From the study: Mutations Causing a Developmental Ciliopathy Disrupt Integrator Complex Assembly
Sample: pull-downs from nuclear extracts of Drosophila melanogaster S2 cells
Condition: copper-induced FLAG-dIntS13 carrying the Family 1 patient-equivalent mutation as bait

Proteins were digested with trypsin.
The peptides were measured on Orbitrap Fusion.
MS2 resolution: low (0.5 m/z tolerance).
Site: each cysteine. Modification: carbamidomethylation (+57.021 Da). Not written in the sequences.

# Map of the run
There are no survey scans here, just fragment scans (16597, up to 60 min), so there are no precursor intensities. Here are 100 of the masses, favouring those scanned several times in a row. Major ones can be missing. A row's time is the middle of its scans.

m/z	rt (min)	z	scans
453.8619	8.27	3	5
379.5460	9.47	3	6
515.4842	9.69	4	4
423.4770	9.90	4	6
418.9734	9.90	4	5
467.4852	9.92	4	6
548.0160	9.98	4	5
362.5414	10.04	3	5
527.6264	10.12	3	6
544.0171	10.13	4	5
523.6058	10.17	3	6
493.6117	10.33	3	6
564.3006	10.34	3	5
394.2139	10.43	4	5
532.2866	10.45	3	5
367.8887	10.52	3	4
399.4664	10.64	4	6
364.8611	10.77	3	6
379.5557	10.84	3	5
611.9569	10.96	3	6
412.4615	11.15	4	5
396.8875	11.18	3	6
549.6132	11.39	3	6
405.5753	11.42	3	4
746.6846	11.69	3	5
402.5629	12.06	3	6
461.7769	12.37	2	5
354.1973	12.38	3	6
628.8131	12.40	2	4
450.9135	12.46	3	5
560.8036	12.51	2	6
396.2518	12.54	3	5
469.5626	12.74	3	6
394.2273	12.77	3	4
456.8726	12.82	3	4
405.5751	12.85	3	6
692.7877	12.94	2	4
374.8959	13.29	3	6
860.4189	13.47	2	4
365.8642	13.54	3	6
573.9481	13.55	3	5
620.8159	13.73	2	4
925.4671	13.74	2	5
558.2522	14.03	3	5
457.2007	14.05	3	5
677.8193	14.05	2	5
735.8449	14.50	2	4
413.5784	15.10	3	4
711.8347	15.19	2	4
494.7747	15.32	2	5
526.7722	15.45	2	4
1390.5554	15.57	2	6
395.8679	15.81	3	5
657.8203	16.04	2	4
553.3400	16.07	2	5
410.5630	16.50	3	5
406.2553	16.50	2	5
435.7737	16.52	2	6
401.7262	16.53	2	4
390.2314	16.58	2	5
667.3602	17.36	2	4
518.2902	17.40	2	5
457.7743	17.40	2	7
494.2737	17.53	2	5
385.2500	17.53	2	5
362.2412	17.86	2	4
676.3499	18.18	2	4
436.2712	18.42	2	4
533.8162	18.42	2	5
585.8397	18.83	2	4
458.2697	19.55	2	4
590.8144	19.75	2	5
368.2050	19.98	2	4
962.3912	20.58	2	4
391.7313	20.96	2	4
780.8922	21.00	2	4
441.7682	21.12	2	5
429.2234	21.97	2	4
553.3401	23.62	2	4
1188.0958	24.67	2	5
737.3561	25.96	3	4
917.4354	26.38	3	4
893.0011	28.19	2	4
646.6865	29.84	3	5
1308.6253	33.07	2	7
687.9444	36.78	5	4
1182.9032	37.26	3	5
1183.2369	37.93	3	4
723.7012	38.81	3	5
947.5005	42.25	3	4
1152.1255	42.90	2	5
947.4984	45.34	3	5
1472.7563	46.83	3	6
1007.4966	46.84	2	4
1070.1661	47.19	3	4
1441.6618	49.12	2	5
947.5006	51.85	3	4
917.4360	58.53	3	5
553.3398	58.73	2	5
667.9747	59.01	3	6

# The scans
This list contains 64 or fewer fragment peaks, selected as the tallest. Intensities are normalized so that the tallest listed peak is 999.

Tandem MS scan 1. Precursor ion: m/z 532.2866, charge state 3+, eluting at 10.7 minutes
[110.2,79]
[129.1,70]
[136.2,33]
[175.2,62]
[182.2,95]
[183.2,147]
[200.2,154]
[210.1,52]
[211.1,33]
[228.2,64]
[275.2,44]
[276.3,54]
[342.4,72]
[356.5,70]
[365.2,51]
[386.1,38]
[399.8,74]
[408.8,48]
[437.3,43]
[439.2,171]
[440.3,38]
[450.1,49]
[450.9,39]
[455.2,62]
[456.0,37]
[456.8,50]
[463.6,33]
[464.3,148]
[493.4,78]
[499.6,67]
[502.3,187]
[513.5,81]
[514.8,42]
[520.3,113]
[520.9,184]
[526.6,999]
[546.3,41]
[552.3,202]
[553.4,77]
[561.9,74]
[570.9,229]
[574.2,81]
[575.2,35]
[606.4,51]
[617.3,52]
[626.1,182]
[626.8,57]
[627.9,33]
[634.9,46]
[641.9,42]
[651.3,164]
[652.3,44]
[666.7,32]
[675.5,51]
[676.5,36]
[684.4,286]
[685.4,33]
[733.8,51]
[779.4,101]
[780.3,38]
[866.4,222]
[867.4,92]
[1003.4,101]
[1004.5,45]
Peptide call: QVVQHHSQVIYTR 0.99
Assigned peaks:
[110.2,79] (unassigned)
[129.1,70] (unassigned)
[136.2,33] (immonium Y)
[175.2,62] (y1)
[182.2,95] (unassigned)
[183.2,147] (unassigned)
[200.2,154] (unassigned)
[210.1,52] (b2-H2O)
[211.1,33] (unassigned)
[228.2,64] (b2)
[275.2,44] (unassigned)
[276.3,54] (y2)
[342.4,72] (unassigned)
[356.5,70] (unassigned)
[365.2,51] (b6^2)
[386.1,38] (unassigned)
[399.8,74] (unassigned)
[408.8,48] (b7^2)
[437.3,43] (b4-H2O)
[439.2,171] (y3)
[440.3,38] (y3 isotope)
[450.1,49] (unassigned)
[450.9,39] (unassigned)
[455.2,62] (b4)
[456.0,37] (unassigned)
[456.8,50] (unassigned)
[463.6,33] (unassigned)
[464.3,148] (unassigned)
[493.4,78] (unassigned)
[499.6,67] (unassigned)
[502.3,187] (y8^2)
[513.5,81] (unassigned)
[514.8,42] (unassigned)
[520.3,113] (unassigned)
[520.9,184] (unassigned)
[526.6,999] (parent-H2O^3)
[546.3,41] (unassigned)
[552.3,202] (y4)
[553.4,77] (y4 isotope)
[561.9,74] (unassigned)
[570.9,229] (y9^2)
[574.2,81] (b5-H2O)
[575.2,35] (unassigned)
[606.4,51] (unassigned)
[617.3,52] (unassigned)
[626.1,182] (unassigned)
[626.8,57] (unassigned)
[627.9,33] (unassigned)
[634.9,46] (y10^2)
[641.9,42] (unassigned)
[651.3,164] (y5)
[652.3,44] (y5 isotope)
[666.7,32] (unassigned)
[675.5,51] (unassigned)
[676.5,36] (unassigned)
[684.4,286] (y11^2)
[685.4,33] (unassigned)
[733.8,51] (y12^2)
[779.4,101] (y6)
[780.3,38] (y6 isotope)
[866.4,222] (y7)
[867.4,92] (y7 isotope)
[1003.4,101] (y8)
[1004.5,45] (y8 isotope)

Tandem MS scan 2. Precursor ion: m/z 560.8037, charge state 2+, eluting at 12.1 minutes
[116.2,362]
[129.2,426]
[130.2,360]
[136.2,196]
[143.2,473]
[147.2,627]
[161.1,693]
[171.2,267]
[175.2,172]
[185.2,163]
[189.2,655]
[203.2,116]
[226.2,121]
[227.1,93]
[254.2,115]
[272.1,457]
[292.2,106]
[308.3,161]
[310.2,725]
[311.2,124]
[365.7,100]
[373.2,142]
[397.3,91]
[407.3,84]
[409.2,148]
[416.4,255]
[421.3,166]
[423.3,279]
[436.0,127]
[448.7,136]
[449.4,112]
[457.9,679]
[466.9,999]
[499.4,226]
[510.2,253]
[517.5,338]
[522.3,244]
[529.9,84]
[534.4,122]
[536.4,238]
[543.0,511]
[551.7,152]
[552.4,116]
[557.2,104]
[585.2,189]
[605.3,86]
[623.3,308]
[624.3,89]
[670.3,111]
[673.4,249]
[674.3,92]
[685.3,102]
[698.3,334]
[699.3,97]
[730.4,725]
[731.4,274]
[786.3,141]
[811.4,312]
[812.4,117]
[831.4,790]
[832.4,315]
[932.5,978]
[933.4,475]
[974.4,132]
Peptide call: STTTGHLIYK 0.99
Assigned peaks:
[116.2,362] (unassigned)
[129.2,426] (unassigned)
[130.2,360] (unassigned)
[136.2,196] (immonium Y)
[143.2,473] (unassigned)
[147.2,627] (y1)
[161.1,693] (a2)
[171.2,267] (unassigned)
[175.2,172] (unassigned)
[185.2,163] (unassigned)
[189.2,655] (b2)
[203.2,116] (unassigned)
[226.2,121] (unassigned)
[227.1,93] (unassigned)
[254.2,115] (unassigned)
[272.1,457] (b3-H2O)
[292.2,106] (y2-H2O)
[308.3,161] (unassigned)
[310.2,725] (y2)
[311.2,124] (unassigned)
[365.7,100] (y6^2)
[373.2,142] (b4-H2O)
[397.3,91] (unassigned)
[407.3,84] (unassigned)
[409.2,148] (unassigned)
[416.4,255] (y7^2)
[421.3,166] (unassigned)
[423.3,279] (y3)
[436.0,127] (unassigned)
[448.7,136] (unassigned)
[449.4,112] (unassigned)
[457.9,679] (unassigned)
[466.9,999] (y8^2)
[499.4,226] (unassigned)
[510.2,253] (unassigned)
[517.5,338] (y9^2)
[522.3,244] (unassigned)
[529.9,84] (unassigned)
[534.4,122] (unassigned)
[536.4,238] (y4)
[543.0,511] (unassigned)
[551.7,152] (parent-H2O^2)
[552.4,116] (unassigned)
[557.2,104] (a6)
[585.2,189] (b6)
[605.3,86] (unassigned)
[623.3,308] (unassigned)
[624.3,89] (unassigned)
[670.3,111] (a7)
[673.4,249] (y5)
[674.3,92] (y5 isotope)
[685.3,102] (unassigned)
[698.3,334] (b7)
[699.3,97] (b7 isotope)
[730.4,725] (y6)
[731.4,274] (y6 isotope)
[786.3,141] (unassigned)
[811.4,312] (b8)
[812.4,117] (b8 isotope)
[831.4,790] (y7)
[832.4,315] (y7 isotope)
[932.5,978] (y8)
[933.4,475] (y8 isotope)
[974.4,132] (b9)

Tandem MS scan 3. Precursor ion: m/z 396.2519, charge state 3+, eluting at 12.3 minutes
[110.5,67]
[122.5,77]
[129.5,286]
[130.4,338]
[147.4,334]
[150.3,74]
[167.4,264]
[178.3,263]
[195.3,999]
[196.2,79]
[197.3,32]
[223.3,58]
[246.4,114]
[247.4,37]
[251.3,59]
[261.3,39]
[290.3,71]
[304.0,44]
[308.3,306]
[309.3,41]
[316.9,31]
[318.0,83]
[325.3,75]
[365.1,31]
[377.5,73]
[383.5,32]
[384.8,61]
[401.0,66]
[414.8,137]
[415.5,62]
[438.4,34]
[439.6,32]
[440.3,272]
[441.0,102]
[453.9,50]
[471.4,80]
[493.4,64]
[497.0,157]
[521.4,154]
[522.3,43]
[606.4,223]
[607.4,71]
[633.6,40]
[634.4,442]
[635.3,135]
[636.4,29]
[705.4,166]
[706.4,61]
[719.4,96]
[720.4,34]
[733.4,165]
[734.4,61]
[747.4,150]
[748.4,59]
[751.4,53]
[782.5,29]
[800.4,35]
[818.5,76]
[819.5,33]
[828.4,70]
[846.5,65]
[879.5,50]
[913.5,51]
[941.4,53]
Peptide call: GHLPARPVIVK 0.99
Assigned peaks:
[110.5,67] (unassigned)
[122.5,77] (unassigned)
[129.5,286] (unassigned)
[130.4,338] (unassigned)
[147.4,334] (y1)
[150.3,74] (unassigned)
[167.4,264] (a2)
[178.3,263] (unassigned)
[195.3,999] (b2)
[196.2,79] (unassigned)
[197.3,32] (unassigned)
[223.3,58] (unassigned)
[246.4,114] (y2)
[247.4,37] (unassigned)
[251.3,59] (unassigned)
[261.3,39] (unassigned)
[290.3,71] (b3-H2O)
[304.0,44] (unassigned)
[308.3,306] (b3)
[309.3,41] (unassigned)
[316.9,31] (b6^2)
[318.0,83] (unassigned)
[325.3,75] (unassigned)
[365.1,31] (unassigned)
[377.5,73] (unassigned)
[383.5,32] (unassigned)
[384.8,61] (unassigned)
[401.0,66] (unassigned)
[414.8,137] (b8^2)
[415.5,62] (unassigned)
[438.4,34] (unassigned)
[439.6,32] (unassigned)
[440.3,272] (y8^2 or y4-H2O)
[441.0,102] (unassigned)
[453.9,50] (unassigned)
[471.4,80] (b9^2)
[493.4,64] (unassigned)
[497.0,157] (y9^2)
[521.4,154] (unassigned)
[522.3,43] (unassigned)
[606.4,223] (unassigned)
[607.4,71] (unassigned)
[633.6,40] (unassigned)
[634.4,442] (unassigned)
[635.3,135] (unassigned)
[636.4,29] (unassigned)
[705.4,166] (unassigned)
[706.4,61] (unassigned)
[719.4,96] (unassigned)
[720.4,34] (unassigned)
[733.4,165] (unassigned)
[734.4,61] (unassigned)
[747.4,150] (unassigned)
[748.4,59] (unassigned)
[751.4,53] (unassigned)
[782.5,29] (unassigned)
[800.4,35] (unassigned)
[818.5,76] (unassigned)
[819.5,33] (unassigned)
[828.4,70] (unassigned)
[846.5,65] (unassigned)
[879.5,50] (unassigned)
[913.5,51] (unassigned)
[941.4,53] (unassigned)

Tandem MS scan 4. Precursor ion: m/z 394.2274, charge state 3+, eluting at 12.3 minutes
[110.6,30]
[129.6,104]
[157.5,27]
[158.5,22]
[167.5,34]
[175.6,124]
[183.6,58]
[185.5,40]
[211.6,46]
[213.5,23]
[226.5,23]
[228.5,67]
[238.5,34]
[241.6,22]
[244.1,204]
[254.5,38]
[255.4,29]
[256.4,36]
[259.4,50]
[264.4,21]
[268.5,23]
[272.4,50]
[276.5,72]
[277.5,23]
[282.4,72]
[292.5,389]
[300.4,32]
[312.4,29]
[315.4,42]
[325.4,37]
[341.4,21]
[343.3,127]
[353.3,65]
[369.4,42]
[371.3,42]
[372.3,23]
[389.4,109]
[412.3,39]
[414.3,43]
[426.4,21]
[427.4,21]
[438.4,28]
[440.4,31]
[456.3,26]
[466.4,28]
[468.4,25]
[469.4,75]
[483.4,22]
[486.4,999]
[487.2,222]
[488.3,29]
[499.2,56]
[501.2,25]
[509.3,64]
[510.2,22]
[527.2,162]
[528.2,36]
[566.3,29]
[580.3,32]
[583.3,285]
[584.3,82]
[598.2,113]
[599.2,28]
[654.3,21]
Peptide call: VKDPSAPPLTR 0.99
Assigned peaks:
[110.6,30] (unassigned)
[129.6,104] (unassigned)
[157.5,27] (unassigned)
[158.5,22] (unassigned)
[167.5,34] (unassigned)
[175.6,124] (unassigned)
[183.6,58] (unassigned)
[185.5,40] (unassigned)
[211.6,46] (unassigned)
[213.5,23] (unassigned)
[226.5,23] (unassigned)
[228.5,67] (unassigned)
[238.5,34] (unassigned)
[241.6,22] (unassigned)
[244.1,204] (y4^2)
[254.5,38] (unassigned)
[255.4,29] (unassigned)
[256.4,36] (unassigned)
[259.4,50] (unassigned)
[264.4,21] (unassigned)
[268.5,23] (unassigned)
[272.4,50] (unassigned)
[276.5,72] (unassigned)
[277.5,23] (unassigned)
[282.4,72] (unassigned)
[292.5,389] (y5^2)
[300.4,32] (unassigned)
[312.4,29] (unassigned)
[315.4,42] (unassigned)
[325.4,37] (unassigned)
[341.4,21] (unassigned)
[343.3,127] (b3)
[353.3,65] (unassigned)
[369.4,42] (unassigned)
[371.3,42] (unassigned)
[372.3,23] (unassigned)
[389.4,109] (y3)
[412.3,39] (unassigned)
[414.3,43] (unassigned)
[426.4,21] (unassigned)
[427.4,21] (unassigned)
[438.4,28] (unassigned)
[440.4,31] (b4)
[456.3,26] (unassigned)
[466.4,28] (unassigned)
[468.4,25] (unassigned)
[469.4,75] (unassigned)
[483.4,22] (unassigned)
[486.4,999] (y4)
[487.2,222] (y4 isotope)
[488.3,29] (unassigned)
[499.2,56] (unassigned)
[501.2,25] (unassigned)
[509.3,64] (unassigned)
[510.2,22] (unassigned)
[527.2,162] (b5)
[528.2,36] (b5 isotope)
[566.3,29] (unassigned)
[580.3,32] (unassigned)
[583.3,285] (y5)
[584.3,82] (y5 isotope)
[598.2,113] (b6)
[599.2,28] (b6 isotope)
[654.3,21] (unassigned)

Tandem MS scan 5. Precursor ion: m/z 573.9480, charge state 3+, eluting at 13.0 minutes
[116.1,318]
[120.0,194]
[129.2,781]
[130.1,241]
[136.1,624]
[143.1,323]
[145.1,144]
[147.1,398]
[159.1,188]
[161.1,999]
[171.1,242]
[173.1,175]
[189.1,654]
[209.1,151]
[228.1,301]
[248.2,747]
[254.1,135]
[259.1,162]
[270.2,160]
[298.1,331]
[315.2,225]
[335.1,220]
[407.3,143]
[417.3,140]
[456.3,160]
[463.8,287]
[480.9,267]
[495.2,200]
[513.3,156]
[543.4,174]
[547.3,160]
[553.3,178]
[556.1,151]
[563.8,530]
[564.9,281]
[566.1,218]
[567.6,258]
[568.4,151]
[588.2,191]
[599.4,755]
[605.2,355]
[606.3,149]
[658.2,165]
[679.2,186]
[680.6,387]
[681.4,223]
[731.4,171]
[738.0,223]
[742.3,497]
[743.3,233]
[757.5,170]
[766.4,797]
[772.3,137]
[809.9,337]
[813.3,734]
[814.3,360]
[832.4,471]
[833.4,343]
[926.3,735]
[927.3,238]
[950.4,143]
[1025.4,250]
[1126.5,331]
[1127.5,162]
Peptide call: TSGNYATVIAHNQDTK 0.99
Assigned peaks:
[116.1,318] (unassigned)
[120.0,194] (unassigned)
[129.2,781] (y1-H2O)
[130.1,241] (unassigned)
[136.1,624] (immonium Y)
[143.1,323] (unassigned)
[145.1,144] (unassigned)
[147.1,398] (y1)
[159.1,188] (unassigned)
[161.1,999] (a2)
[171.1,242] (b2-H2O)
[173.1,175] (unassigned)
[189.1,654] (b2)
[209.1,151] (unassigned)
[228.1,301] (b3-H2O)
[248.2,747] (y2)
[254.1,135] (unassigned)
[259.1,162] (unassigned)
[270.2,160] (unassigned)
[298.1,331] (unassigned)
[315.2,225] (unassigned)
[335.1,220] (unassigned)
[407.3,143] (y7^2)
[417.3,140] (unassigned)
[456.3,160] (unassigned)
[463.8,287] (y8^2)
[480.9,267] (b10-H2O^2)
[495.2,200] (unassigned)
[513.3,156] (y9^2)
[543.4,174] (unassigned)
[547.3,160] (unassigned)
[553.3,178] (unassigned)
[556.1,151] (unassigned)
[563.8,530] (y10^2)
[564.9,281] (unassigned)
[566.1,218] (unassigned)
[567.6,258] (unassigned)
[568.4,151] (unassigned)
[588.2,191] (y5-NH3)
[599.4,755] (y11^2)
[605.2,355] (y5)
[606.3,149] (y5 isotope)
[658.2,165] (unassigned)
[679.2,186] (b13^2)
[680.6,387] (y12^2)
[681.4,223] (unassigned)
[731.4,171] (unassigned)
[738.0,223] (y13^2)
[742.3,497] (y6)
[743.3,233] (y6 isotope)
[757.5,170] (y14-H2O^2)
[766.4,797] (y14^2)
[772.3,137] (unassigned)
[809.9,337] (y15^2)
[813.3,734] (y7)
[814.3,360] (y7 isotope)
[832.4,471] (unassigned)
[833.4,343] (unassigned)
[926.3,735] (y8)
[927.3,238] (y8 isotope)
[950.4,143] (unassigned)
[1025.4,250] (y9)
[1126.5,331] (y10)
[1127.5,162] (y10 isotope)

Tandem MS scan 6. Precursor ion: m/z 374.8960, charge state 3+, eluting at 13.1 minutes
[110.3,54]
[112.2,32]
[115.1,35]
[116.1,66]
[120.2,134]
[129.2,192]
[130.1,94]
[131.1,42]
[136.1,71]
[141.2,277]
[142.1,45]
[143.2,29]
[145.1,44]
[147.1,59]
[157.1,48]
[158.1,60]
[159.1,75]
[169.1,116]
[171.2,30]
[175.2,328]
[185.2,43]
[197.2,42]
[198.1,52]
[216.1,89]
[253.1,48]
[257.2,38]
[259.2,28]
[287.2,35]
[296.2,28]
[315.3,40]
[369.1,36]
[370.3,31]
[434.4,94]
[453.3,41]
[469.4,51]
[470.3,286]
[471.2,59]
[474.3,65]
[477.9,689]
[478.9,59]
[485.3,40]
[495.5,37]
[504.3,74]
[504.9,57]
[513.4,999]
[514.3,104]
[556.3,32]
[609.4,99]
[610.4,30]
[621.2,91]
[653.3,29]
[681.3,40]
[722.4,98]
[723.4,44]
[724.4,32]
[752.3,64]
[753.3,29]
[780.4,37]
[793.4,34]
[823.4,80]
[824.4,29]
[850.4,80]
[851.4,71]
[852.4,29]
Peptide call: ALRTAPIQPR 0.99
Assigned peaks:
[110.3,54] (unassigned)
[112.2,32] (unassigned)
[115.1,35] (unassigned)
[116.1,66] (unassigned)
[120.2,134] (unassigned)
[129.2,192] (unassigned)
[130.1,94] (unassigned)
[131.1,42] (unassigned)
[136.1,71] (unassigned)
[141.2,277] (unassigned)
[142.1,45] (unassigned)
[143.2,29] (unassigned)
[145.1,44] (unassigned)
[147.1,59] (unassigned)
[157.1,48] (unassigned)
[158.1,60] (unassigned)
[159.1,75] (unassigned)
[169.1,116] (unassigned)
[171.2,30] (unassigned)
[175.2,328] (y1)
[185.2,43] (b2)
[197.2,42] (unassigned)
[198.1,52] (unassigned)
[216.1,89] (unassigned)
[253.1,48] (unassigned)
[257.2,38] (unassigned)
[259.2,28] (unassigned)
[287.2,35] (unassigned)
[296.2,28] (unassigned)
[315.3,40] (unassigned)
[369.1,36] (unassigned)
[370.3,31] (unassigned)
[434.4,94] (unassigned)
[453.3,41] (unassigned)
[469.4,51] (unassigned)
[470.3,286] (unassigned)
[471.2,59] (unassigned)
[474.3,65] (unassigned)
[477.9,689] (unassigned)
[478.9,59] (unassigned)
[485.3,40] (unassigned)
[495.5,37] (unassigned)
[504.3,74] (unassigned)
[504.9,57] (unassigned)
[513.4,999] (y4 or b5)
[514.3,104] (unassigned)
[556.3,32] (unassigned)
[609.4,99] (unassigned)
[610.4,30] (unassigned)
[621.2,91] (unassigned)
[653.3,29] (unassigned)
[681.3,40] (y6)
[722.4,98] (unassigned)
[723.4,44] (unassigned)
[724.4,32] (unassigned)
[752.3,64] (unassigned)
[753.3,29] (unassigned)
[780.4,37] (unassigned)
[793.4,34] (unassigned)
[823.4,80] (unassigned)
[824.4,29] (unassigned)
[850.4,80] (unassigned)
[851.4,71] (unassigned)
[852.4,29] (unassigned)

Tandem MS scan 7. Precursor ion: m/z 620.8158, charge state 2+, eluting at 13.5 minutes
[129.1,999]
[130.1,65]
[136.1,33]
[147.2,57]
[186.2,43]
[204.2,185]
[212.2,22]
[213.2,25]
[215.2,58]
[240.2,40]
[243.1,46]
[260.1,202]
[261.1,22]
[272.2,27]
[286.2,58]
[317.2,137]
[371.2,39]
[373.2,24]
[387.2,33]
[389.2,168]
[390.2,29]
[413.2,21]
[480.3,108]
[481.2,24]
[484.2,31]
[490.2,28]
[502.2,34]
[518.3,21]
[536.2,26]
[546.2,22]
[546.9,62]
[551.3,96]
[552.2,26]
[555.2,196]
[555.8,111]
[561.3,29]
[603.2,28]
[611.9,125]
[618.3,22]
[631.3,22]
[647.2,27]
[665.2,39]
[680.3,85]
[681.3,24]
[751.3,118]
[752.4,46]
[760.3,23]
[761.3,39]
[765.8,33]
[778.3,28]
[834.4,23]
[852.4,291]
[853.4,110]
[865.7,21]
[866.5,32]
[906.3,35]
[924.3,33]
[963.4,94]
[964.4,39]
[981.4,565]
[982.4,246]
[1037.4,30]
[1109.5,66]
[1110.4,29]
Peptide call: MKETAEAYLGK 0.99
Assigned peaks:
[129.1,999] (y1-H2O)
[130.1,65] (unassigned)
[136.1,33] (immonium Y)
[147.2,57] (y1)
[186.2,43] (y2-H2O)
[204.2,185] (y2)
[212.2,22] (unassigned)
[213.2,25] (unassigned)
[215.2,58] (unassigned)
[240.2,40] (unassigned)
[243.1,46] (b2-NH3)
[260.1,202] (b2)
[261.1,22] (unassigned)
[272.2,27] (unassigned)
[286.2,58] (unassigned)
[317.2,137] (y3)
[371.2,39] (b3-H2O)
[373.2,24] (unassigned)
[387.2,33] (unassigned)
[389.2,168] (b3)
[390.2,29] (b3 isotope)
[413.2,21] (unassigned)
[480.3,108] (y4)
[481.2,24] (y4 isotope)
[484.2,31] (unassigned)
[490.2,28] (b4)
[502.2,34] (unassigned)
[518.3,21] (unassigned)
[536.2,26] (unassigned)
[546.2,22] (unassigned)
[546.9,62] (unassigned)
[551.3,96] (y5)
[552.2,26] (y5 isotope)
[555.2,196] (y10^2)
[555.8,111] (unassigned)
[561.3,29] (b5)
[603.2,28] (unassigned)
[611.9,125] (parent-H2O^2)
[618.3,22] (unassigned)
[631.3,22] (unassigned)
[647.2,27] (unassigned)
[665.2,39] (unassigned)
[680.3,85] (y6)
[681.3,24] (y6 isotope)
[751.3,118] (y7)
[752.4,46] (y7 isotope)
[760.3,23] (unassigned)
[761.3,39] (b7)
[765.8,33] (unassigned)
[778.3,28] (unassigned)
[834.4,23] (y8-H2O)
[852.4,291] (y8)
[853.4,110] (y8 isotope)
[865.7,21] (unassigned)
[866.5,32] (unassigned)
[906.3,35] (b8-H2O)
[924.3,33] (b8)
[963.4,94] (y9-H2O)
[964.4,39] (unassigned)
[981.4,565] (y9)
[982.4,246] (y9 isotope)
[1037.4,30] (b9)
[1109.5,66] (unassigned)
[1110.4,29] (unassigned)

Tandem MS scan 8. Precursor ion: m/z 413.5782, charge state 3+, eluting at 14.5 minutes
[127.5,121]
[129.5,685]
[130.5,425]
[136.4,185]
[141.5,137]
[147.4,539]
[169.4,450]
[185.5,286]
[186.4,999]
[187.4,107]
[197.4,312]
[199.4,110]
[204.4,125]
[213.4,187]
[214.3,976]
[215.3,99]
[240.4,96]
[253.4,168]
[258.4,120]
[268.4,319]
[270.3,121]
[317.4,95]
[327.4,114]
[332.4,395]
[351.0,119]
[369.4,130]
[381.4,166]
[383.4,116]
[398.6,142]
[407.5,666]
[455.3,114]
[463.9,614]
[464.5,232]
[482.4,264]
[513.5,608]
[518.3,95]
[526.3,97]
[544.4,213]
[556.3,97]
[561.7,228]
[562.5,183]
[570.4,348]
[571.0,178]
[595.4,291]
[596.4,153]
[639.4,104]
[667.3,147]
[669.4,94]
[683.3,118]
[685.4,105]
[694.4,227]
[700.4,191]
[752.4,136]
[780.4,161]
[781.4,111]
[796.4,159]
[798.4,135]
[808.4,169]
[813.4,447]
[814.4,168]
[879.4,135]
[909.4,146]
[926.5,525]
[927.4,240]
Peptide call: VNVLIRPDGQK 0.99
Assigned peaks:
[127.5,121] (unassigned)
[129.5,685] (unassigned)
[130.5,425] (unassigned)
[136.4,185] (unassigned)
[141.5,137] (unassigned)
[147.4,539] (y1)
[169.4,450] (unassigned)
[185.5,286] (unassigned)
[186.4,999] (unassigned)
[187.4,107] (unassigned)
[197.4,312] (unassigned)
[199.4,110] (unassigned)
[204.4,125] (unassigned)
[213.4,187] (unassigned)
[214.3,976] (b2)
[215.3,99] (unassigned)
[240.4,96] (unassigned)
[253.4,168] (unassigned)
[258.4,120] (unassigned)
[268.4,319] (unassigned)
[270.3,121] (b5^2)
[317.4,95] (unassigned)
[327.4,114] (unassigned)
[332.4,395] (y3)
[351.0,119] (y6^2)
[369.4,130] (unassigned)
[381.4,166] (unassigned)
[383.4,116] (unassigned)
[398.6,142] (unassigned)
[407.5,666] (y7^2)
[455.3,114] (unassigned)
[463.9,614] (y8^2)
[464.5,232] (unassigned)
[482.4,264] (unassigned)
[513.5,608] (y9^2)
[518.3,95] (unassigned)
[526.3,97] (unassigned)
[544.4,213] (y5)
[556.3,97] (unassigned)
[561.7,228] (unassigned)
[562.5,183] (unassigned)
[570.4,348] (y10^2)
[571.0,178] (unassigned)
[595.4,291] (unassigned)
[596.4,153] (unassigned)
[639.4,104] (unassigned)
[667.3,147] (unassigned)
[669.4,94] (unassigned)
[683.3,118] (unassigned)
[685.4,105] (unassigned)
[694.4,227] (unassigned)
[700.4,191] (y6)
[752.4,136] (unassigned)
[780.4,161] (unassigned)
[781.4,111] (unassigned)
[796.4,159] (unassigned)
[798.4,135] (unassigned)
[808.4,169] (unassigned)
[813.4,447] (y7)
[814.4,168] (y7 isotope)
[879.4,135] (unassigned)
[909.4,146] (unassigned)
[926.5,525] (y8)
[927.4,240] (y8 isotope)

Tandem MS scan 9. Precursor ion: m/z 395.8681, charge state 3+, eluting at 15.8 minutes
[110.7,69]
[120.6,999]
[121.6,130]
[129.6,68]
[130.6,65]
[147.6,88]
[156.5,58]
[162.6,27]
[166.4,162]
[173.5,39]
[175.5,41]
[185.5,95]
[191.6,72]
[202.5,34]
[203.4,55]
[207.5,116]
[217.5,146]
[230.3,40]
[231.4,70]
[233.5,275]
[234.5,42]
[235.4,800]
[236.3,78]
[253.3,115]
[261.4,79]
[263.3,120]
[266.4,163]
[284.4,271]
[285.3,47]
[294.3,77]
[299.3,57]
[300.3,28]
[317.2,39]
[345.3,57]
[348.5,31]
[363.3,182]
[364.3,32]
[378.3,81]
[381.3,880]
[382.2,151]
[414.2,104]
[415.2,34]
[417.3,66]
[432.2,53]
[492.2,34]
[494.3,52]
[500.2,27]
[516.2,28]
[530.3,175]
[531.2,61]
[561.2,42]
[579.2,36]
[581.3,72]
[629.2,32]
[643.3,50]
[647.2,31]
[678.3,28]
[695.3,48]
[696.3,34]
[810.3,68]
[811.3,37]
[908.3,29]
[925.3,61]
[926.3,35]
Peptide call: IFDDNSIPHK 0.99
Assigned peaks:
[110.7,69] (unassigned)
[120.6,999] (unassigned)
[121.6,130] (unassigned)
[129.6,68] (unassigned)
[130.6,65] (unassigned)
[147.6,88] (unassigned)
[156.5,58] (unassigned)
[162.6,27] (unassigned)
[166.4,162] (unassigned)
[173.5,39] (unassigned)
[175.5,41] (unassigned)
[185.5,95] (unassigned)
[191.6,72] (unassigned)
[202.5,34] (unassigned)
[203.4,55] (unassigned)
[207.5,116] (unassigned)
[217.5,146] (unassigned)
[230.3,40] (unassigned)
[231.4,70] (unassigned)
[233.5,275] (unassigned)
[234.5,42] (unassigned)
[235.4,800] (unassigned)
[236.3,78] (unassigned)
[253.3,115] (unassigned)
[261.4,79] (b2)
[263.3,120] (unassigned)
[266.4,163] (y2-H2O)
[284.4,271] (y2)
[285.3,47] (unassigned)
[294.3,77] (unassigned)
[299.3,57] (unassigned)
[300.3,28] (unassigned)
[317.2,39] (unassigned)
[345.3,57] (unassigned)
[348.5,31] (unassigned)
[363.3,182] (y3-H2O)
[364.3,32] (unassigned)
[378.3,81] (unassigned)
[381.3,880] (y3)
[382.2,151] (y3 isotope)
[414.2,104] (unassigned)
[415.2,34] (unassigned)
[417.3,66] (unassigned)
[432.2,53] (unassigned)
[492.2,34] (unassigned)
[494.3,52] (y4)
[500.2,27] (unassigned)
[516.2,28] (unassigned)
[530.3,175] (unassigned)
[531.2,61] (unassigned)
[561.2,42] (unassigned)
[579.2,36] (unassigned)
[581.3,72] (unassigned)
[629.2,32] (unassigned)
[643.3,50] (unassigned)
[647.2,31] (unassigned)
[678.3,28] (unassigned)
[695.3,48] (unassigned)
[696.3,34] (unassigned)
[810.3,68] (unassigned)
[811.3,37] (unassigned)
[908.3,29] (unassigned)
[925.3,61] (unassigned)
[926.3,35] (unassigned)

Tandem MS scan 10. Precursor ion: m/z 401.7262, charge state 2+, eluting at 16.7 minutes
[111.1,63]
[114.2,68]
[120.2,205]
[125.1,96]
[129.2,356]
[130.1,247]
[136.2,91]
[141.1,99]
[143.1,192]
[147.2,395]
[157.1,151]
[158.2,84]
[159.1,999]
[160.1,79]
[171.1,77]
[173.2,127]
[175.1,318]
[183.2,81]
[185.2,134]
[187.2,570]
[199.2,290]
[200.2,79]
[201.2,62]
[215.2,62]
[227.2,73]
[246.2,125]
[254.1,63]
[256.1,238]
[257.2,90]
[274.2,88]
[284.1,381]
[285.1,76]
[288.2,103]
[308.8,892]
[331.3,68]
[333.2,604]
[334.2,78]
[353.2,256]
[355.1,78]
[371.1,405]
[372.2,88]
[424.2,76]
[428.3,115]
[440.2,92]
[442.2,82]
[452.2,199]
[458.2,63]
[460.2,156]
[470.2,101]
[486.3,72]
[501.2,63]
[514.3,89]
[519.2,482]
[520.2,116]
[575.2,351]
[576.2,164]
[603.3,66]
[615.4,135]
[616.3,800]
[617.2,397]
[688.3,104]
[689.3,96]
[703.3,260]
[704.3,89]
Peptide call: VSPWSVK 0.99
Assigned peaks:
[111.1,63] (unassigned)
[114.2,68] (unassigned)
[120.2,205] (unassigned)
[125.1,96] (unassigned)
[129.2,356] (unassigned)
[130.1,247] (unassigned)
[136.2,91] (unassigned)
[141.1,99] (unassigned)
[143.1,192] (unassigned)
[147.2,395] (y1)
[157.1,151] (unassigned)
[158.2,84] (unassigned)
[159.1,999] (unassigned)
[160.1,79] (unassigned)
[171.1,77] (unassigned)
[173.2,127] (unassigned)
[175.1,318] (unassigned)
[183.2,81] (unassigned)
[185.2,134] (unassigned)
[187.2,570] (b2)
[199.2,290] (unassigned)
[200.2,79] (unassigned)
[201.2,62] (unassigned)
[215.2,62] (unassigned)
[227.2,73] (unassigned)
[246.2,125] (y2)
[254.1,63] (unassigned)
[256.1,238] (a3)
[257.2,90] (unassigned)
[274.2,88] (unassigned)
[284.1,381] (b3)
[285.1,76] (unassigned)
[288.2,103] (unassigned)
[308.8,892] (y5^2)
[331.3,68] (unassigned)
[333.2,604] (y3)
[334.2,78] (unassigned)
[353.2,256] (unassigned)
[355.1,78] (unassigned)
[371.1,405] (unassigned)
[372.2,88] (unassigned)
[424.2,76] (unassigned)
[428.3,115] (unassigned)
[440.2,92] (unassigned)
[442.2,82] (a4)
[452.2,199] (b4-H2O)
[458.2,63] (unassigned)
[460.2,156] (unassigned)
[470.2,101] (b4)
[486.3,72] (unassigned)
[501.2,63] (y4-H2O)
[514.3,89] (unassigned)
[519.2,482] (y4)
[520.2,116] (y4 isotope)
[575.2,351] (unassigned)
[576.2,164] (unassigned)
[603.3,66] (unassigned)
[615.4,135] (unassigned)
[616.3,800] (y5)
[617.2,397] (y5 isotope)
[688.3,104] (unassigned)
[689.3,96] (unassigned)
[703.3,260] (y6)
[704.3,89] (y6 isotope)

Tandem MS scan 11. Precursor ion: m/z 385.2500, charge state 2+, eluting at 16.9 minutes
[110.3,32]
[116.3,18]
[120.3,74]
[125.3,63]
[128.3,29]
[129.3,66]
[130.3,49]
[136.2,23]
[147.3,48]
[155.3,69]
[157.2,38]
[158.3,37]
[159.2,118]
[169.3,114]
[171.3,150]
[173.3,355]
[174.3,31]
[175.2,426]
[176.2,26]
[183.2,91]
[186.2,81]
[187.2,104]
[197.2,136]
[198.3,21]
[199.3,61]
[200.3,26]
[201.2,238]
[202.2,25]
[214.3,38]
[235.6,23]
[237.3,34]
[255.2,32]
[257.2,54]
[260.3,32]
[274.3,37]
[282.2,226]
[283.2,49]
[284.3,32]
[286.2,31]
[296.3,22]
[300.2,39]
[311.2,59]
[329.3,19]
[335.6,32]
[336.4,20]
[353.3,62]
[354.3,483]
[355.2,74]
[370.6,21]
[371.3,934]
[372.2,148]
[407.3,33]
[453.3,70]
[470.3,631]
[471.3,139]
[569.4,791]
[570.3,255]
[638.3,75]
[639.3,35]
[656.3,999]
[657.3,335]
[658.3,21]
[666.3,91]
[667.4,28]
Peptide call: LSVVPVR 0.99
Assigned peaks:
[110.3,32] (unassigned)
[116.3,18] (unassigned)
[120.3,74] (unassigned)
[125.3,63] (unassigned)
[128.3,29] (unassigned)
[129.3,66] (unassigned)
[130.3,49] (unassigned)
[136.2,23] (unassigned)
[147.3,48] (unassigned)
[155.3,69] (unassigned)
[157.2,38] (unassigned)
[158.3,37] (unassigned)
[159.2,118] (unassigned)
[169.3,114] (unassigned)
[171.3,150] (unassigned)
[173.3,355] (a2)
[174.3,31] (unassigned)
[175.2,426] (y1)
[176.2,26] (unassigned)
[183.2,91] (b2-H2O)
[186.2,81] (unassigned)
[187.2,104] (unassigned)
[197.2,136] (unassigned)
[198.3,21] (unassigned)
[199.3,61] (unassigned)
[200.3,26] (unassigned)
[201.2,238] (b2)
[202.2,25] (unassigned)
[214.3,38] (unassigned)
[235.6,23] (unassigned)
[237.3,34] (unassigned)
[255.2,32] (unassigned)
[257.2,54] (unassigned)
[260.3,32] (unassigned)
[274.3,37] (y2)
[282.2,226] (b3-H2O)
[283.2,49] (unassigned)
[284.3,32] (unassigned)
[286.2,31] (unassigned)
[296.3,22] (unassigned)
[300.2,39] (b3)
[311.2,59] (unassigned)
[329.3,19] (unassigned)
[335.6,32] (unassigned)
[336.4,20] (unassigned)
[353.3,62] (unassigned)
[354.3,483] (y3-NH3)
[355.2,74] (y3-NH3 isotope)
[370.6,21] (unassigned)
[371.3,934] (y3)
[372.2,148] (y3 isotope)
[407.3,33] (unassigned)
[453.3,70] (y4-NH3)
[470.3,631] (y4)
[471.3,139] (y4 isotope)
[569.4,791] (y5)
[570.3,255] (y5 isotope)
[638.3,75] (unassigned)
[639.3,35] (unassigned)
[656.3,999] (y6)
[657.3,335] (y6 isotope)
[658.3,21] (unassigned)
[666.3,91] (unassigned)
[667.4,28] (unassigned)

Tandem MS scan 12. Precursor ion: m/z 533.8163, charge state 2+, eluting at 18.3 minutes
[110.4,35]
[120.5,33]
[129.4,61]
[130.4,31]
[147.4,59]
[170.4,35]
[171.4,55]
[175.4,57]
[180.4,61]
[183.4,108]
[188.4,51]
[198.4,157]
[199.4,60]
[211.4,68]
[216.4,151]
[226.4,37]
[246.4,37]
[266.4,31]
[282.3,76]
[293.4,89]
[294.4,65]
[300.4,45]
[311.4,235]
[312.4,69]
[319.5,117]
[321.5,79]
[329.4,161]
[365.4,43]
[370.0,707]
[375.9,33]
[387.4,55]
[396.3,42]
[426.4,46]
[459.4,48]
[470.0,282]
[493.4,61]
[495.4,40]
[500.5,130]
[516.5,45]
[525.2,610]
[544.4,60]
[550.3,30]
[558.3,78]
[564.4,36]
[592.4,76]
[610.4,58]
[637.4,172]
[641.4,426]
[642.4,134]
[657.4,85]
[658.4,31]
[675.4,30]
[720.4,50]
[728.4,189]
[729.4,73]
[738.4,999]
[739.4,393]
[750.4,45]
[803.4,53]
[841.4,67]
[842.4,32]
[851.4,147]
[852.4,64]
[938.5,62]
Peptide call: QSLPPGLQVK 0.99
Assigned peaks:
[110.4,35] (unassigned)
[120.5,33] (unassigned)
[129.4,61] (unassigned)
[130.4,31] (unassigned)
[147.4,59] (unassigned)
[170.4,35] (unassigned)
[171.4,55] (unassigned)
[175.4,57] (unassigned)
[180.4,61] (unassigned)
[183.4,108] (unassigned)
[188.4,51] (unassigned)
[198.4,157] (unassigned)
[199.4,60] (unassigned)
[211.4,68] (unassigned)
[216.4,151] (b2)
[226.4,37] (unassigned)
[246.4,37] (unassigned)
[266.4,31] (unassigned)
[282.3,76] (unassigned)
[293.4,89] (unassigned)
[294.4,65] (unassigned)
[300.4,45] (unassigned)
[311.4,235] (b3-H2O)
[312.4,69] (unassigned)
[319.5,117] (unassigned)
[321.5,79] (unassigned)
[329.4,161] (b3)
[365.4,43] (unassigned)
[370.0,707] (y7^2)
[375.9,33] (unassigned)
[387.4,55] (unassigned)
[396.3,42] (unassigned)
[426.4,46] (unassigned)
[459.4,48] (unassigned)
[470.0,282] (y9^2)
[493.4,61] (unassigned)
[495.4,40] (unassigned)
[500.5,130] (unassigned)
[516.5,45] (unassigned)
[525.2,610] (parent-H2O^2)
[544.4,60] (y5)
[550.3,30] (unassigned)
[558.3,78] (unassigned)
[564.4,36] (unassigned)
[592.4,76] (unassigned)
[610.4,58] (unassigned)
[637.4,172] (unassigned)
[641.4,426] (y6)
[642.4,134] (y6 isotope)
[657.4,85] (unassigned)
[658.4,31] (unassigned)
[675.4,30] (b7-H2O)
[720.4,50] (unassigned)
[728.4,189] (unassigned)
[729.4,73] (unassigned)
[738.4,999] (y7)
[739.4,393] (y7 isotope)
[750.4,45] (unassigned)
[803.4,53] (b8-H2O)
[841.4,67] (unassigned)
[842.4,32] (unassigned)
[851.4,147] (y8)
[852.4,64] (y8 isotope)
[938.5,62] (y9)

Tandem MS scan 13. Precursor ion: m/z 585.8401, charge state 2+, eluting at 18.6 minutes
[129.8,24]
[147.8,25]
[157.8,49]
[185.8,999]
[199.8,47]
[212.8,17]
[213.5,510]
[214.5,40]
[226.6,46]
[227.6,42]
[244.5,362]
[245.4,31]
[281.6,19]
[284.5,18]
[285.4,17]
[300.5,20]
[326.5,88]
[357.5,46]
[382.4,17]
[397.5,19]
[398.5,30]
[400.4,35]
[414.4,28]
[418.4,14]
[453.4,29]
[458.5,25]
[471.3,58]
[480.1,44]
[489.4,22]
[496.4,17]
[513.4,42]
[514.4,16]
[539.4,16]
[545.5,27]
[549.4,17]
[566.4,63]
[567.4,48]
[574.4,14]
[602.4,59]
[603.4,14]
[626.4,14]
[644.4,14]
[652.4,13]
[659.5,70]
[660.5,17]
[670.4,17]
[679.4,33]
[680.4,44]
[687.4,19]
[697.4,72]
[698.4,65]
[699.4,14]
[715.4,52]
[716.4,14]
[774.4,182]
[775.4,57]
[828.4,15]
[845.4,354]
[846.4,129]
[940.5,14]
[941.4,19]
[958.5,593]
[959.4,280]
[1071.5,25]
Peptide call: VILADNSTIPK 0.99
Assigned peaks:
[129.8,24] (unassigned)
[147.8,25] (unassigned)
[157.8,49] (unassigned)
[185.8,999] (unassigned)
[199.8,47] (unassigned)
[212.8,17] (unassigned)
[213.5,510] (b2)
[214.5,40] (unassigned)
[226.6,46] (unassigned)
[227.6,42] (unassigned)
[244.5,362] (y2)
[245.4,31] (unassigned)
[281.6,19] (unassigned)
[284.5,18] (unassigned)
[285.4,17] (unassigned)
[300.5,20] (unassigned)
[326.5,88] (b3)
[357.5,46] (y3)
[382.4,17] (unassigned)
[397.5,19] (unassigned)
[398.5,30] (unassigned)
[400.4,35] (unassigned)
[414.4,28] (unassigned)
[418.4,14] (unassigned)
[453.4,29] (unassigned)
[458.5,25] (y4)
[471.3,58] (unassigned)
[480.1,44] (y9^2)
[489.4,22] (unassigned)
[496.4,17] (unassigned)
[513.4,42] (unassigned)
[514.4,16] (unassigned)
[539.4,16] (unassigned)
[545.5,27] (y5)
[549.4,17] (unassigned)
[566.4,63] (unassigned)
[567.4,48] (unassigned)
[574.4,14] (unassigned)
[602.4,59] (unassigned)
[603.4,14] (unassigned)
[626.4,14] (unassigned)
[644.4,14] (unassigned)
[652.4,13] (unassigned)
[659.5,70] (y6)
[660.5,17] (y6 isotope)
[670.4,17] (unassigned)
[679.4,33] (unassigned)
[680.4,44] (unassigned)
[687.4,19] (unassigned)
[697.4,72] (unassigned)
[698.4,65] (unassigned)
[699.4,14] (unassigned)
[715.4,52] (unassigned)
[716.4,14] (unassigned)
[774.4,182] (y7)
[775.4,57] (y7 isotope)
[828.4,15] (unassigned)
[845.4,354] (y8)
[846.4,129] (y8 isotope)
[940.5,14] (unassigned)
[941.4,19] (unassigned)
[958.5,593] (y9)
[959.4,280] (y9 isotope)
[1071.5,25] (unassigned)

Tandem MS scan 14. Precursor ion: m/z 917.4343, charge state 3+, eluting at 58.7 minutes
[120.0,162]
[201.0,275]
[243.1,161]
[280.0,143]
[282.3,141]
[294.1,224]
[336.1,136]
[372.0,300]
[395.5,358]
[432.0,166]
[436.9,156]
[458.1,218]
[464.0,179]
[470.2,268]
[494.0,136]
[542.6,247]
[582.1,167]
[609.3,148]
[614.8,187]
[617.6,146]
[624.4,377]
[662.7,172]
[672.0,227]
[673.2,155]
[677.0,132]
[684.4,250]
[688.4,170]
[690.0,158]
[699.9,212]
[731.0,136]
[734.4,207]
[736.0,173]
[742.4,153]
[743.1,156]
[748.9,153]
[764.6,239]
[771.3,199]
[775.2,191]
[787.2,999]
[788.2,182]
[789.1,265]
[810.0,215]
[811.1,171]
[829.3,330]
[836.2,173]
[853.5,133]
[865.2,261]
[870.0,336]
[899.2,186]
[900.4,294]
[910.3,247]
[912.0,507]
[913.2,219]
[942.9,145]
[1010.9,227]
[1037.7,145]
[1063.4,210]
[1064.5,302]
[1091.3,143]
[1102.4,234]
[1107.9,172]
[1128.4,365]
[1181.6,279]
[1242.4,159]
Peptide call: AYHEQLSVAEITNACFEPANQMVK 0.90
Assigned peaks:
[120.0,162] (immonium F)
[201.0,275] (unassigned)
[243.1,161] (unassigned)
[280.0,143] (unassigned)
[282.3,141] (unassigned)
[294.1,224] (unassigned)
[336.1,136] (unassigned)
[372.0,300] (b3)
[395.5,358] (unassigned)
[432.0,166] (unassigned)
[436.9,156] (unassigned)
[458.1,218] (unassigned)
[464.0,179] (unassigned)
[470.2,268] (unassigned)
[494.0,136] (unassigned)
[542.6,247] (unassigned)
[582.1,167] (unassigned)
[609.3,148] (unassigned)
[614.8,187] (unassigned)
[617.6,146] (unassigned)
[624.4,377] (unassigned)
[662.7,172] (unassigned)
[672.0,227] (b12^2)
[673.2,155] (y6-NH3)
[677.0,132] (unassigned)
[684.4,250] (unassigned)
[688.4,170] (unassigned)
[690.0,158] (unassigned)
[699.9,212] (unassigned)
[731.0,136] (unassigned)
[734.4,207] (unassigned)
[736.0,173] (unassigned)
[742.4,153] (b6)
[743.1,156] (unassigned)
[748.9,153] (unassigned)
[764.6,239] (b14^2)
[771.3,199] (unassigned)
[775.2,191] (unassigned)
[787.2,999] (y7)
[788.2,182] (y7 isotope)
[789.1,265] (unassigned)
[810.0,215] (unassigned)
[811.1,171] (unassigned)
[829.3,330] (b7)
[836.2,173] (unassigned)
[853.5,133] (unassigned)
[865.2,261] (unassigned)
[870.0,336] (unassigned)
[899.2,186] (unassigned)
[900.4,294] (unassigned)
[910.3,247] (b8-H2O)
[912.0,507] (y16^2)
[913.2,219] (unassigned)
[942.9,145] (unassigned)
[1010.9,227] (unassigned)
[1037.7,145] (unassigned)
[1063.4,210] (y9)
[1064.5,302] (unassigned)
[1091.3,143] (unassigned)
[1102.4,234] (unassigned)
[1107.9,172] (unassigned)
[1128.4,365] (b10)
[1181.6,279] (unassigned)
[1242.4,159] (unassigned)

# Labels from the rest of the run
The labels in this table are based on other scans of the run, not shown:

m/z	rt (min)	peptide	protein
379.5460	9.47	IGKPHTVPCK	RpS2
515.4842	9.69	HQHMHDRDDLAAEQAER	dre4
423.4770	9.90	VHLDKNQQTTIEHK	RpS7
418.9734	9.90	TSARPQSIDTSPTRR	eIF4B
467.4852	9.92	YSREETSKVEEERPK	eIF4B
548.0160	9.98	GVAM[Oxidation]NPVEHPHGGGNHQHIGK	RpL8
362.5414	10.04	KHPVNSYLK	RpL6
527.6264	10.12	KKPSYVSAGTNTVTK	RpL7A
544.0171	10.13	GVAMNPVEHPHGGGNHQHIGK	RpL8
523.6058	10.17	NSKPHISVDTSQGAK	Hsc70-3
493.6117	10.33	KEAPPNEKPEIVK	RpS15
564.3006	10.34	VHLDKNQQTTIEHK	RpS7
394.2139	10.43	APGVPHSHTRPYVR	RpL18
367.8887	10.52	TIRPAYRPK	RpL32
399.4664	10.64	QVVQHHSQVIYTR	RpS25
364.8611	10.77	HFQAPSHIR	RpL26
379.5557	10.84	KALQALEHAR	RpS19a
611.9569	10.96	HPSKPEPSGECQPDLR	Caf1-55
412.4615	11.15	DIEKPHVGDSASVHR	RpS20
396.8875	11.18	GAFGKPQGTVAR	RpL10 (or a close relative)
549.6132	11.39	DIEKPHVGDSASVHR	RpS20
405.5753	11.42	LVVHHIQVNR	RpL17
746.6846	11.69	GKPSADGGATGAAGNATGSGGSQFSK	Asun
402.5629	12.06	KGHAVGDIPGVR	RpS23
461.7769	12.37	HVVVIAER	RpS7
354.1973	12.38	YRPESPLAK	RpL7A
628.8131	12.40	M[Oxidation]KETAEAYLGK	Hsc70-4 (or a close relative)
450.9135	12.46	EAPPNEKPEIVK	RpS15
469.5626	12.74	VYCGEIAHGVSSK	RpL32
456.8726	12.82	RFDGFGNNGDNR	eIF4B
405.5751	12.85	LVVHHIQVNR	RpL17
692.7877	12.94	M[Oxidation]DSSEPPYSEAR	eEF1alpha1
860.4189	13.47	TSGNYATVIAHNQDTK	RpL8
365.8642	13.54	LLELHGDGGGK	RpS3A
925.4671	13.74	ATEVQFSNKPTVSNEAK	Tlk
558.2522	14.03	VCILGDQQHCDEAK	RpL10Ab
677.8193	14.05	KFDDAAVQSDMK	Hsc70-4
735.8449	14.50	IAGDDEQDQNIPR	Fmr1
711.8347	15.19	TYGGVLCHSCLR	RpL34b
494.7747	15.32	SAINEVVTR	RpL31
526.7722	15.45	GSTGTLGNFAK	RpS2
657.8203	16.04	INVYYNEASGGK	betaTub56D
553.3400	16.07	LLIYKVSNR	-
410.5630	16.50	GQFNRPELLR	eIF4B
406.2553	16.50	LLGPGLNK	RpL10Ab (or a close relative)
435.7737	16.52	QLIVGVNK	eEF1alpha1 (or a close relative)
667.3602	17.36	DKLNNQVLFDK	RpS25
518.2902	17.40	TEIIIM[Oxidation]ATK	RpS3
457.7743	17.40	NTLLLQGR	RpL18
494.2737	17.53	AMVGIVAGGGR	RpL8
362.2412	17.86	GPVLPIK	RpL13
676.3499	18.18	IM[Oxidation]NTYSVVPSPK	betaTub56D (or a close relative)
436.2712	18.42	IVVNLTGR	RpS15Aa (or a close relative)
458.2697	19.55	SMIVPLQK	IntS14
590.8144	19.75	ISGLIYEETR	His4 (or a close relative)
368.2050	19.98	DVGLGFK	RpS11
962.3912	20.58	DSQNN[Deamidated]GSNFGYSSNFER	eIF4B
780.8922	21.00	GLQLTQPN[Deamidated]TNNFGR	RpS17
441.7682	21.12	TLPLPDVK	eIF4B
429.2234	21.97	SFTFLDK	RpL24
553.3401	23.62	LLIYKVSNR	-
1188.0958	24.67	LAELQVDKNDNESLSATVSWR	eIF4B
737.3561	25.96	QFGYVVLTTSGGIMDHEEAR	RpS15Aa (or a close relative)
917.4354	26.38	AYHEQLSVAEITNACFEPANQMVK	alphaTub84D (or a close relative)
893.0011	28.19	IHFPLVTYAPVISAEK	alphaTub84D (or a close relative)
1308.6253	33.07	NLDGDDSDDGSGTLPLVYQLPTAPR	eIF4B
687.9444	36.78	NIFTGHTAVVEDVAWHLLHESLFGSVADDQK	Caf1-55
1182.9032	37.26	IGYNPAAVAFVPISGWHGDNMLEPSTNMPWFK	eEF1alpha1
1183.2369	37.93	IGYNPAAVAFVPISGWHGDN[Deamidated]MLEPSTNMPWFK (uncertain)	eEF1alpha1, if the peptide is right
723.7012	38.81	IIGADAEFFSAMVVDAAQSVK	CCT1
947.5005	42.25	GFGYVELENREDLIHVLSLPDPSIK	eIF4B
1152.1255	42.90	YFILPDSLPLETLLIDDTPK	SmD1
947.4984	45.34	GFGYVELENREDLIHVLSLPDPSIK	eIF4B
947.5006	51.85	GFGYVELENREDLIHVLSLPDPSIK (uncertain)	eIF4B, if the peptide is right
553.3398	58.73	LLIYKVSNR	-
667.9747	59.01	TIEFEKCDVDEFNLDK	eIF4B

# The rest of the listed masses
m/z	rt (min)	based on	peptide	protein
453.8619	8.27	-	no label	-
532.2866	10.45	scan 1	QVVQHHSQVIYTR	RpS25
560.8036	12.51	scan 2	STTTGHLIYK	eEF1alpha1 (or a close relative)
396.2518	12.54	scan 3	GHLPARPVIVK	RpL27A
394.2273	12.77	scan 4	VKDPSAPPLTR	Asun
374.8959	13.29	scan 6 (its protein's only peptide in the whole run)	ALRTAPIQPR	AGER (rests on one peptide)
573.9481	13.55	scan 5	TSGNYATVIAHNQDTK	RpL8
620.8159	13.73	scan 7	MKETAEAYLGK	Hsc70-4 (or a close relative)
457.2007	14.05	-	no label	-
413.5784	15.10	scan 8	VNVLIRPDGQK	RpL23a
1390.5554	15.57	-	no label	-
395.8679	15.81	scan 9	IFDDNSIPHK	eIF4B
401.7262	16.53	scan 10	VSPWSVK	RpL14
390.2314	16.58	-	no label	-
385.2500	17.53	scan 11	LSVVPVR	RpS2
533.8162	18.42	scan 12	QSLPPGLQVK	RpL38
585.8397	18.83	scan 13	VILADNSTIPK	Uncharacterized protein, isoform D (M9PDQ9)
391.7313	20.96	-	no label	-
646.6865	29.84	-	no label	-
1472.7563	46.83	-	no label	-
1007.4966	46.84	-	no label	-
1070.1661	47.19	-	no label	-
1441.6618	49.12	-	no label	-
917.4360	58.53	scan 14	AYHEQLSVAEITNACFEPANQMVK	alphaTub84D (or a close relative)

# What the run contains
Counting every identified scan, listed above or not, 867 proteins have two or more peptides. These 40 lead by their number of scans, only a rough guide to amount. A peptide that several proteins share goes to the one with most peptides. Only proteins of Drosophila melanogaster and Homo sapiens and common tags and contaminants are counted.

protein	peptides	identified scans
Eukaryotic initiation factor 4B (eIF4B, Q7PLL3)	37	264
Elongation factor 1-alpha 1 (eEF1alpha1, P08736)	20	196
Heat shock 70 kDa protein cognate 4 (Hsc70-4, P11147)	42	185
Tubulin alpha-3 chain (alphaTub84D, P06605) (or a close relative)	24	165
Tubulin beta-1 chain (betaTub56D, Q24560)	29	162
Protein asunder (Asun, Q9VEX5)	39	129
FACT complex subunit spt16 (dre4, Q8IRG6)	49	105
FACT complex subunit Ssrp1 (Ssrp, Q05344)	33	84
Integrator complex subunit 14 (IntS14, Q9VPY0)	33	83
SANT domain protein SMRTER (Smr, Q9U4I2)	48	78
Eukaryotic translation initiation factor 4G1, isoform A (eIF4G1, O61380)	50	76
Paired amphipathic helix protein Sin3a (Sin3A, A0A0B4K765)	51	74
Endoplasmic reticulum chaperone BiP (Hsc70-3, P29844)	28	74
DNA topoisomerase 2 (Top2, P15348)	47	71
non-specific serine/threonine protein kinase (Tlk, B7Z126)	22	66
F-box-like/WD repeat-containing protein ebi (ebi, Q95RJ9)	17	66
Small ribosomal subunit protein eS7 (RpS7, Q9VA91)	14	53
Chromatin assembly factor 1 p55 subunit (Caf1-55, Q24572)	20	52
Small ribosomal subunit protein eS1 (RpS3A, P55830)	17	50
Large ribosomal subunit protein uL1 (RpL10Ab, Q9VTP4)	15	50
Uncharacterized protein, isoform D (Dmel\CG31974, M9PDQ9)	19	49
Large ribosomal subunit protein uL2 (RpL8, Q9V3G1)	11	49
non-specific serine/threonine protein kinase (msn, Q9W002)	34	47
Small ribosomal subunit protein uS11A (RpS14a, C0HKA0)	14	46
Small ribosomal subunit protein eS4 (RpS4, P41042)	14	46
Large ribosomal subunit protein uL3 (RpL3, O16797)	18	45
Actin-5C (Act5C, P10987)	15	45
Large ribosomal subunit protein eL8 (RpL7A, P46223)	15	45
Large ribosomal subunit protein uL10 (RpLP0, P19889)	15	45
Protein split ends (spen, Q8SX83)	38	44
Hat-trick, isoform D (htk, Q9VWP5)	35	44
Host cell factor (Hcf, Q9V4C8)	32	42
Cytokine-like nuclear factor N-PAC (Ndf, Q8T079)	22	42
Small ribosomal subunit protein uS5 (RpS2, P31009)	12	42
40S ribosomal protein S15 (RpS15, Q7JZW2)	6	42
Casein kinase II subunit alpha (CkIIalpha, P08181)	19	41
SD08724p (cindr, Q7YU85)	23	39
Homeotic protein female sterile (fs(1)h, P13709)	22	37
Polyadenylate-binding protein (pAbp, P21187)	22	37
DnaJ-like-2, isoform A (Droj2, Q9VFV9)	19	37

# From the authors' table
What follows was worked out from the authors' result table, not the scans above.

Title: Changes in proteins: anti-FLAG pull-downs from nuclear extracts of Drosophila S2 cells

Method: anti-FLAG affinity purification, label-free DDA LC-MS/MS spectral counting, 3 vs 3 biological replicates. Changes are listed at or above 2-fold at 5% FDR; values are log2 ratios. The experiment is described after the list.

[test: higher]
- l(3)mbt (Tumor-supressor protein) [O76931]	+2.2

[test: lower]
- Polr2A (DNA-directed RNA polymerase II subunit RPB1) [P04052]	-4.4
- IntS9 (Integrator complex subunit 9) [Q95TS5]	-3.5
- IntS11 (Integrator complex subunit 11) [Q9VAH9]	-3.2
- IntS4 (Integrator complex subunit 4) [Q9W3E1]	-2.6
- IntS6 (Integrator complex subunit 6) [Q9W485]	-2.5
- CG5181 (SOSS complex subunit B homolog) [Q9VM17]	-2.2
- IntS8 (Integrator complex subunit 8) [A1ZAK1]	-2.2
- IntS1 (Integrator complex subunit 1) [Q9W1C5]	-2.2
- IntS2 (Integrator complex subunit 2) [Q9VX31]	-2.1
- IntS3 (Integrator complex subunit 3) [Q7PLS8]	-2.1
- IntS15 (Integrator complex subunit 15) [Q9VPF9]	-2.0
- defl (Integrator complex subunit 7) [Q9VT41]	-1.9
- omd (Integrator complex subunit 5) [Q9VFS6]	-1.7
- Brr2 (U5 small nuclear ribonucleoprotein 200 kDa helicase) [Q9VUV9]	-1.5
- Pp2A-29B (Protein phosphatase PP2A regulatory subunit A) [H5V8B8]	-1.4
- Hsp27 (Heat shock protein 27) [P02518]	-1.1

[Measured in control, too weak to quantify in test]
- clone 2.45 (Large proline-rich protein BAG6) [B7Z0D3]	3/3 replicates

The comparison: Family 1 mutant FLAG-dIntS13 pull-down vs wild-type FLAG-dIntS13 pull-down. Recessive C-terminal mutations in human INTS13 cause a developmental ciliopathy. The equivalent change from one affected family was introduced into the fly orthologue IntS13 (Asunder). This mutant was expressed as a copper-inducible FLAG-tagged protein in S2 cells, alongside wild-type FLAG-IntS13. Anti-FLAG purifications from nuclear extracts of the two lines were compared to see which Integrator partners the mutant fails to hold.

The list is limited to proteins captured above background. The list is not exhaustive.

Most Integrator subunits and RNA polymerase II subunit RPB1 are recovered less with the mutant bait, even though the bait itself is captured about as well as wild type. The cleavage-module subunits IntS4, IntS9 and IntS11 are among the strongest losses. IntS10 and IntS14 are not among the reduced proteins, consistent with this pair binding IntS13 somewhat independently of the rest of the complex.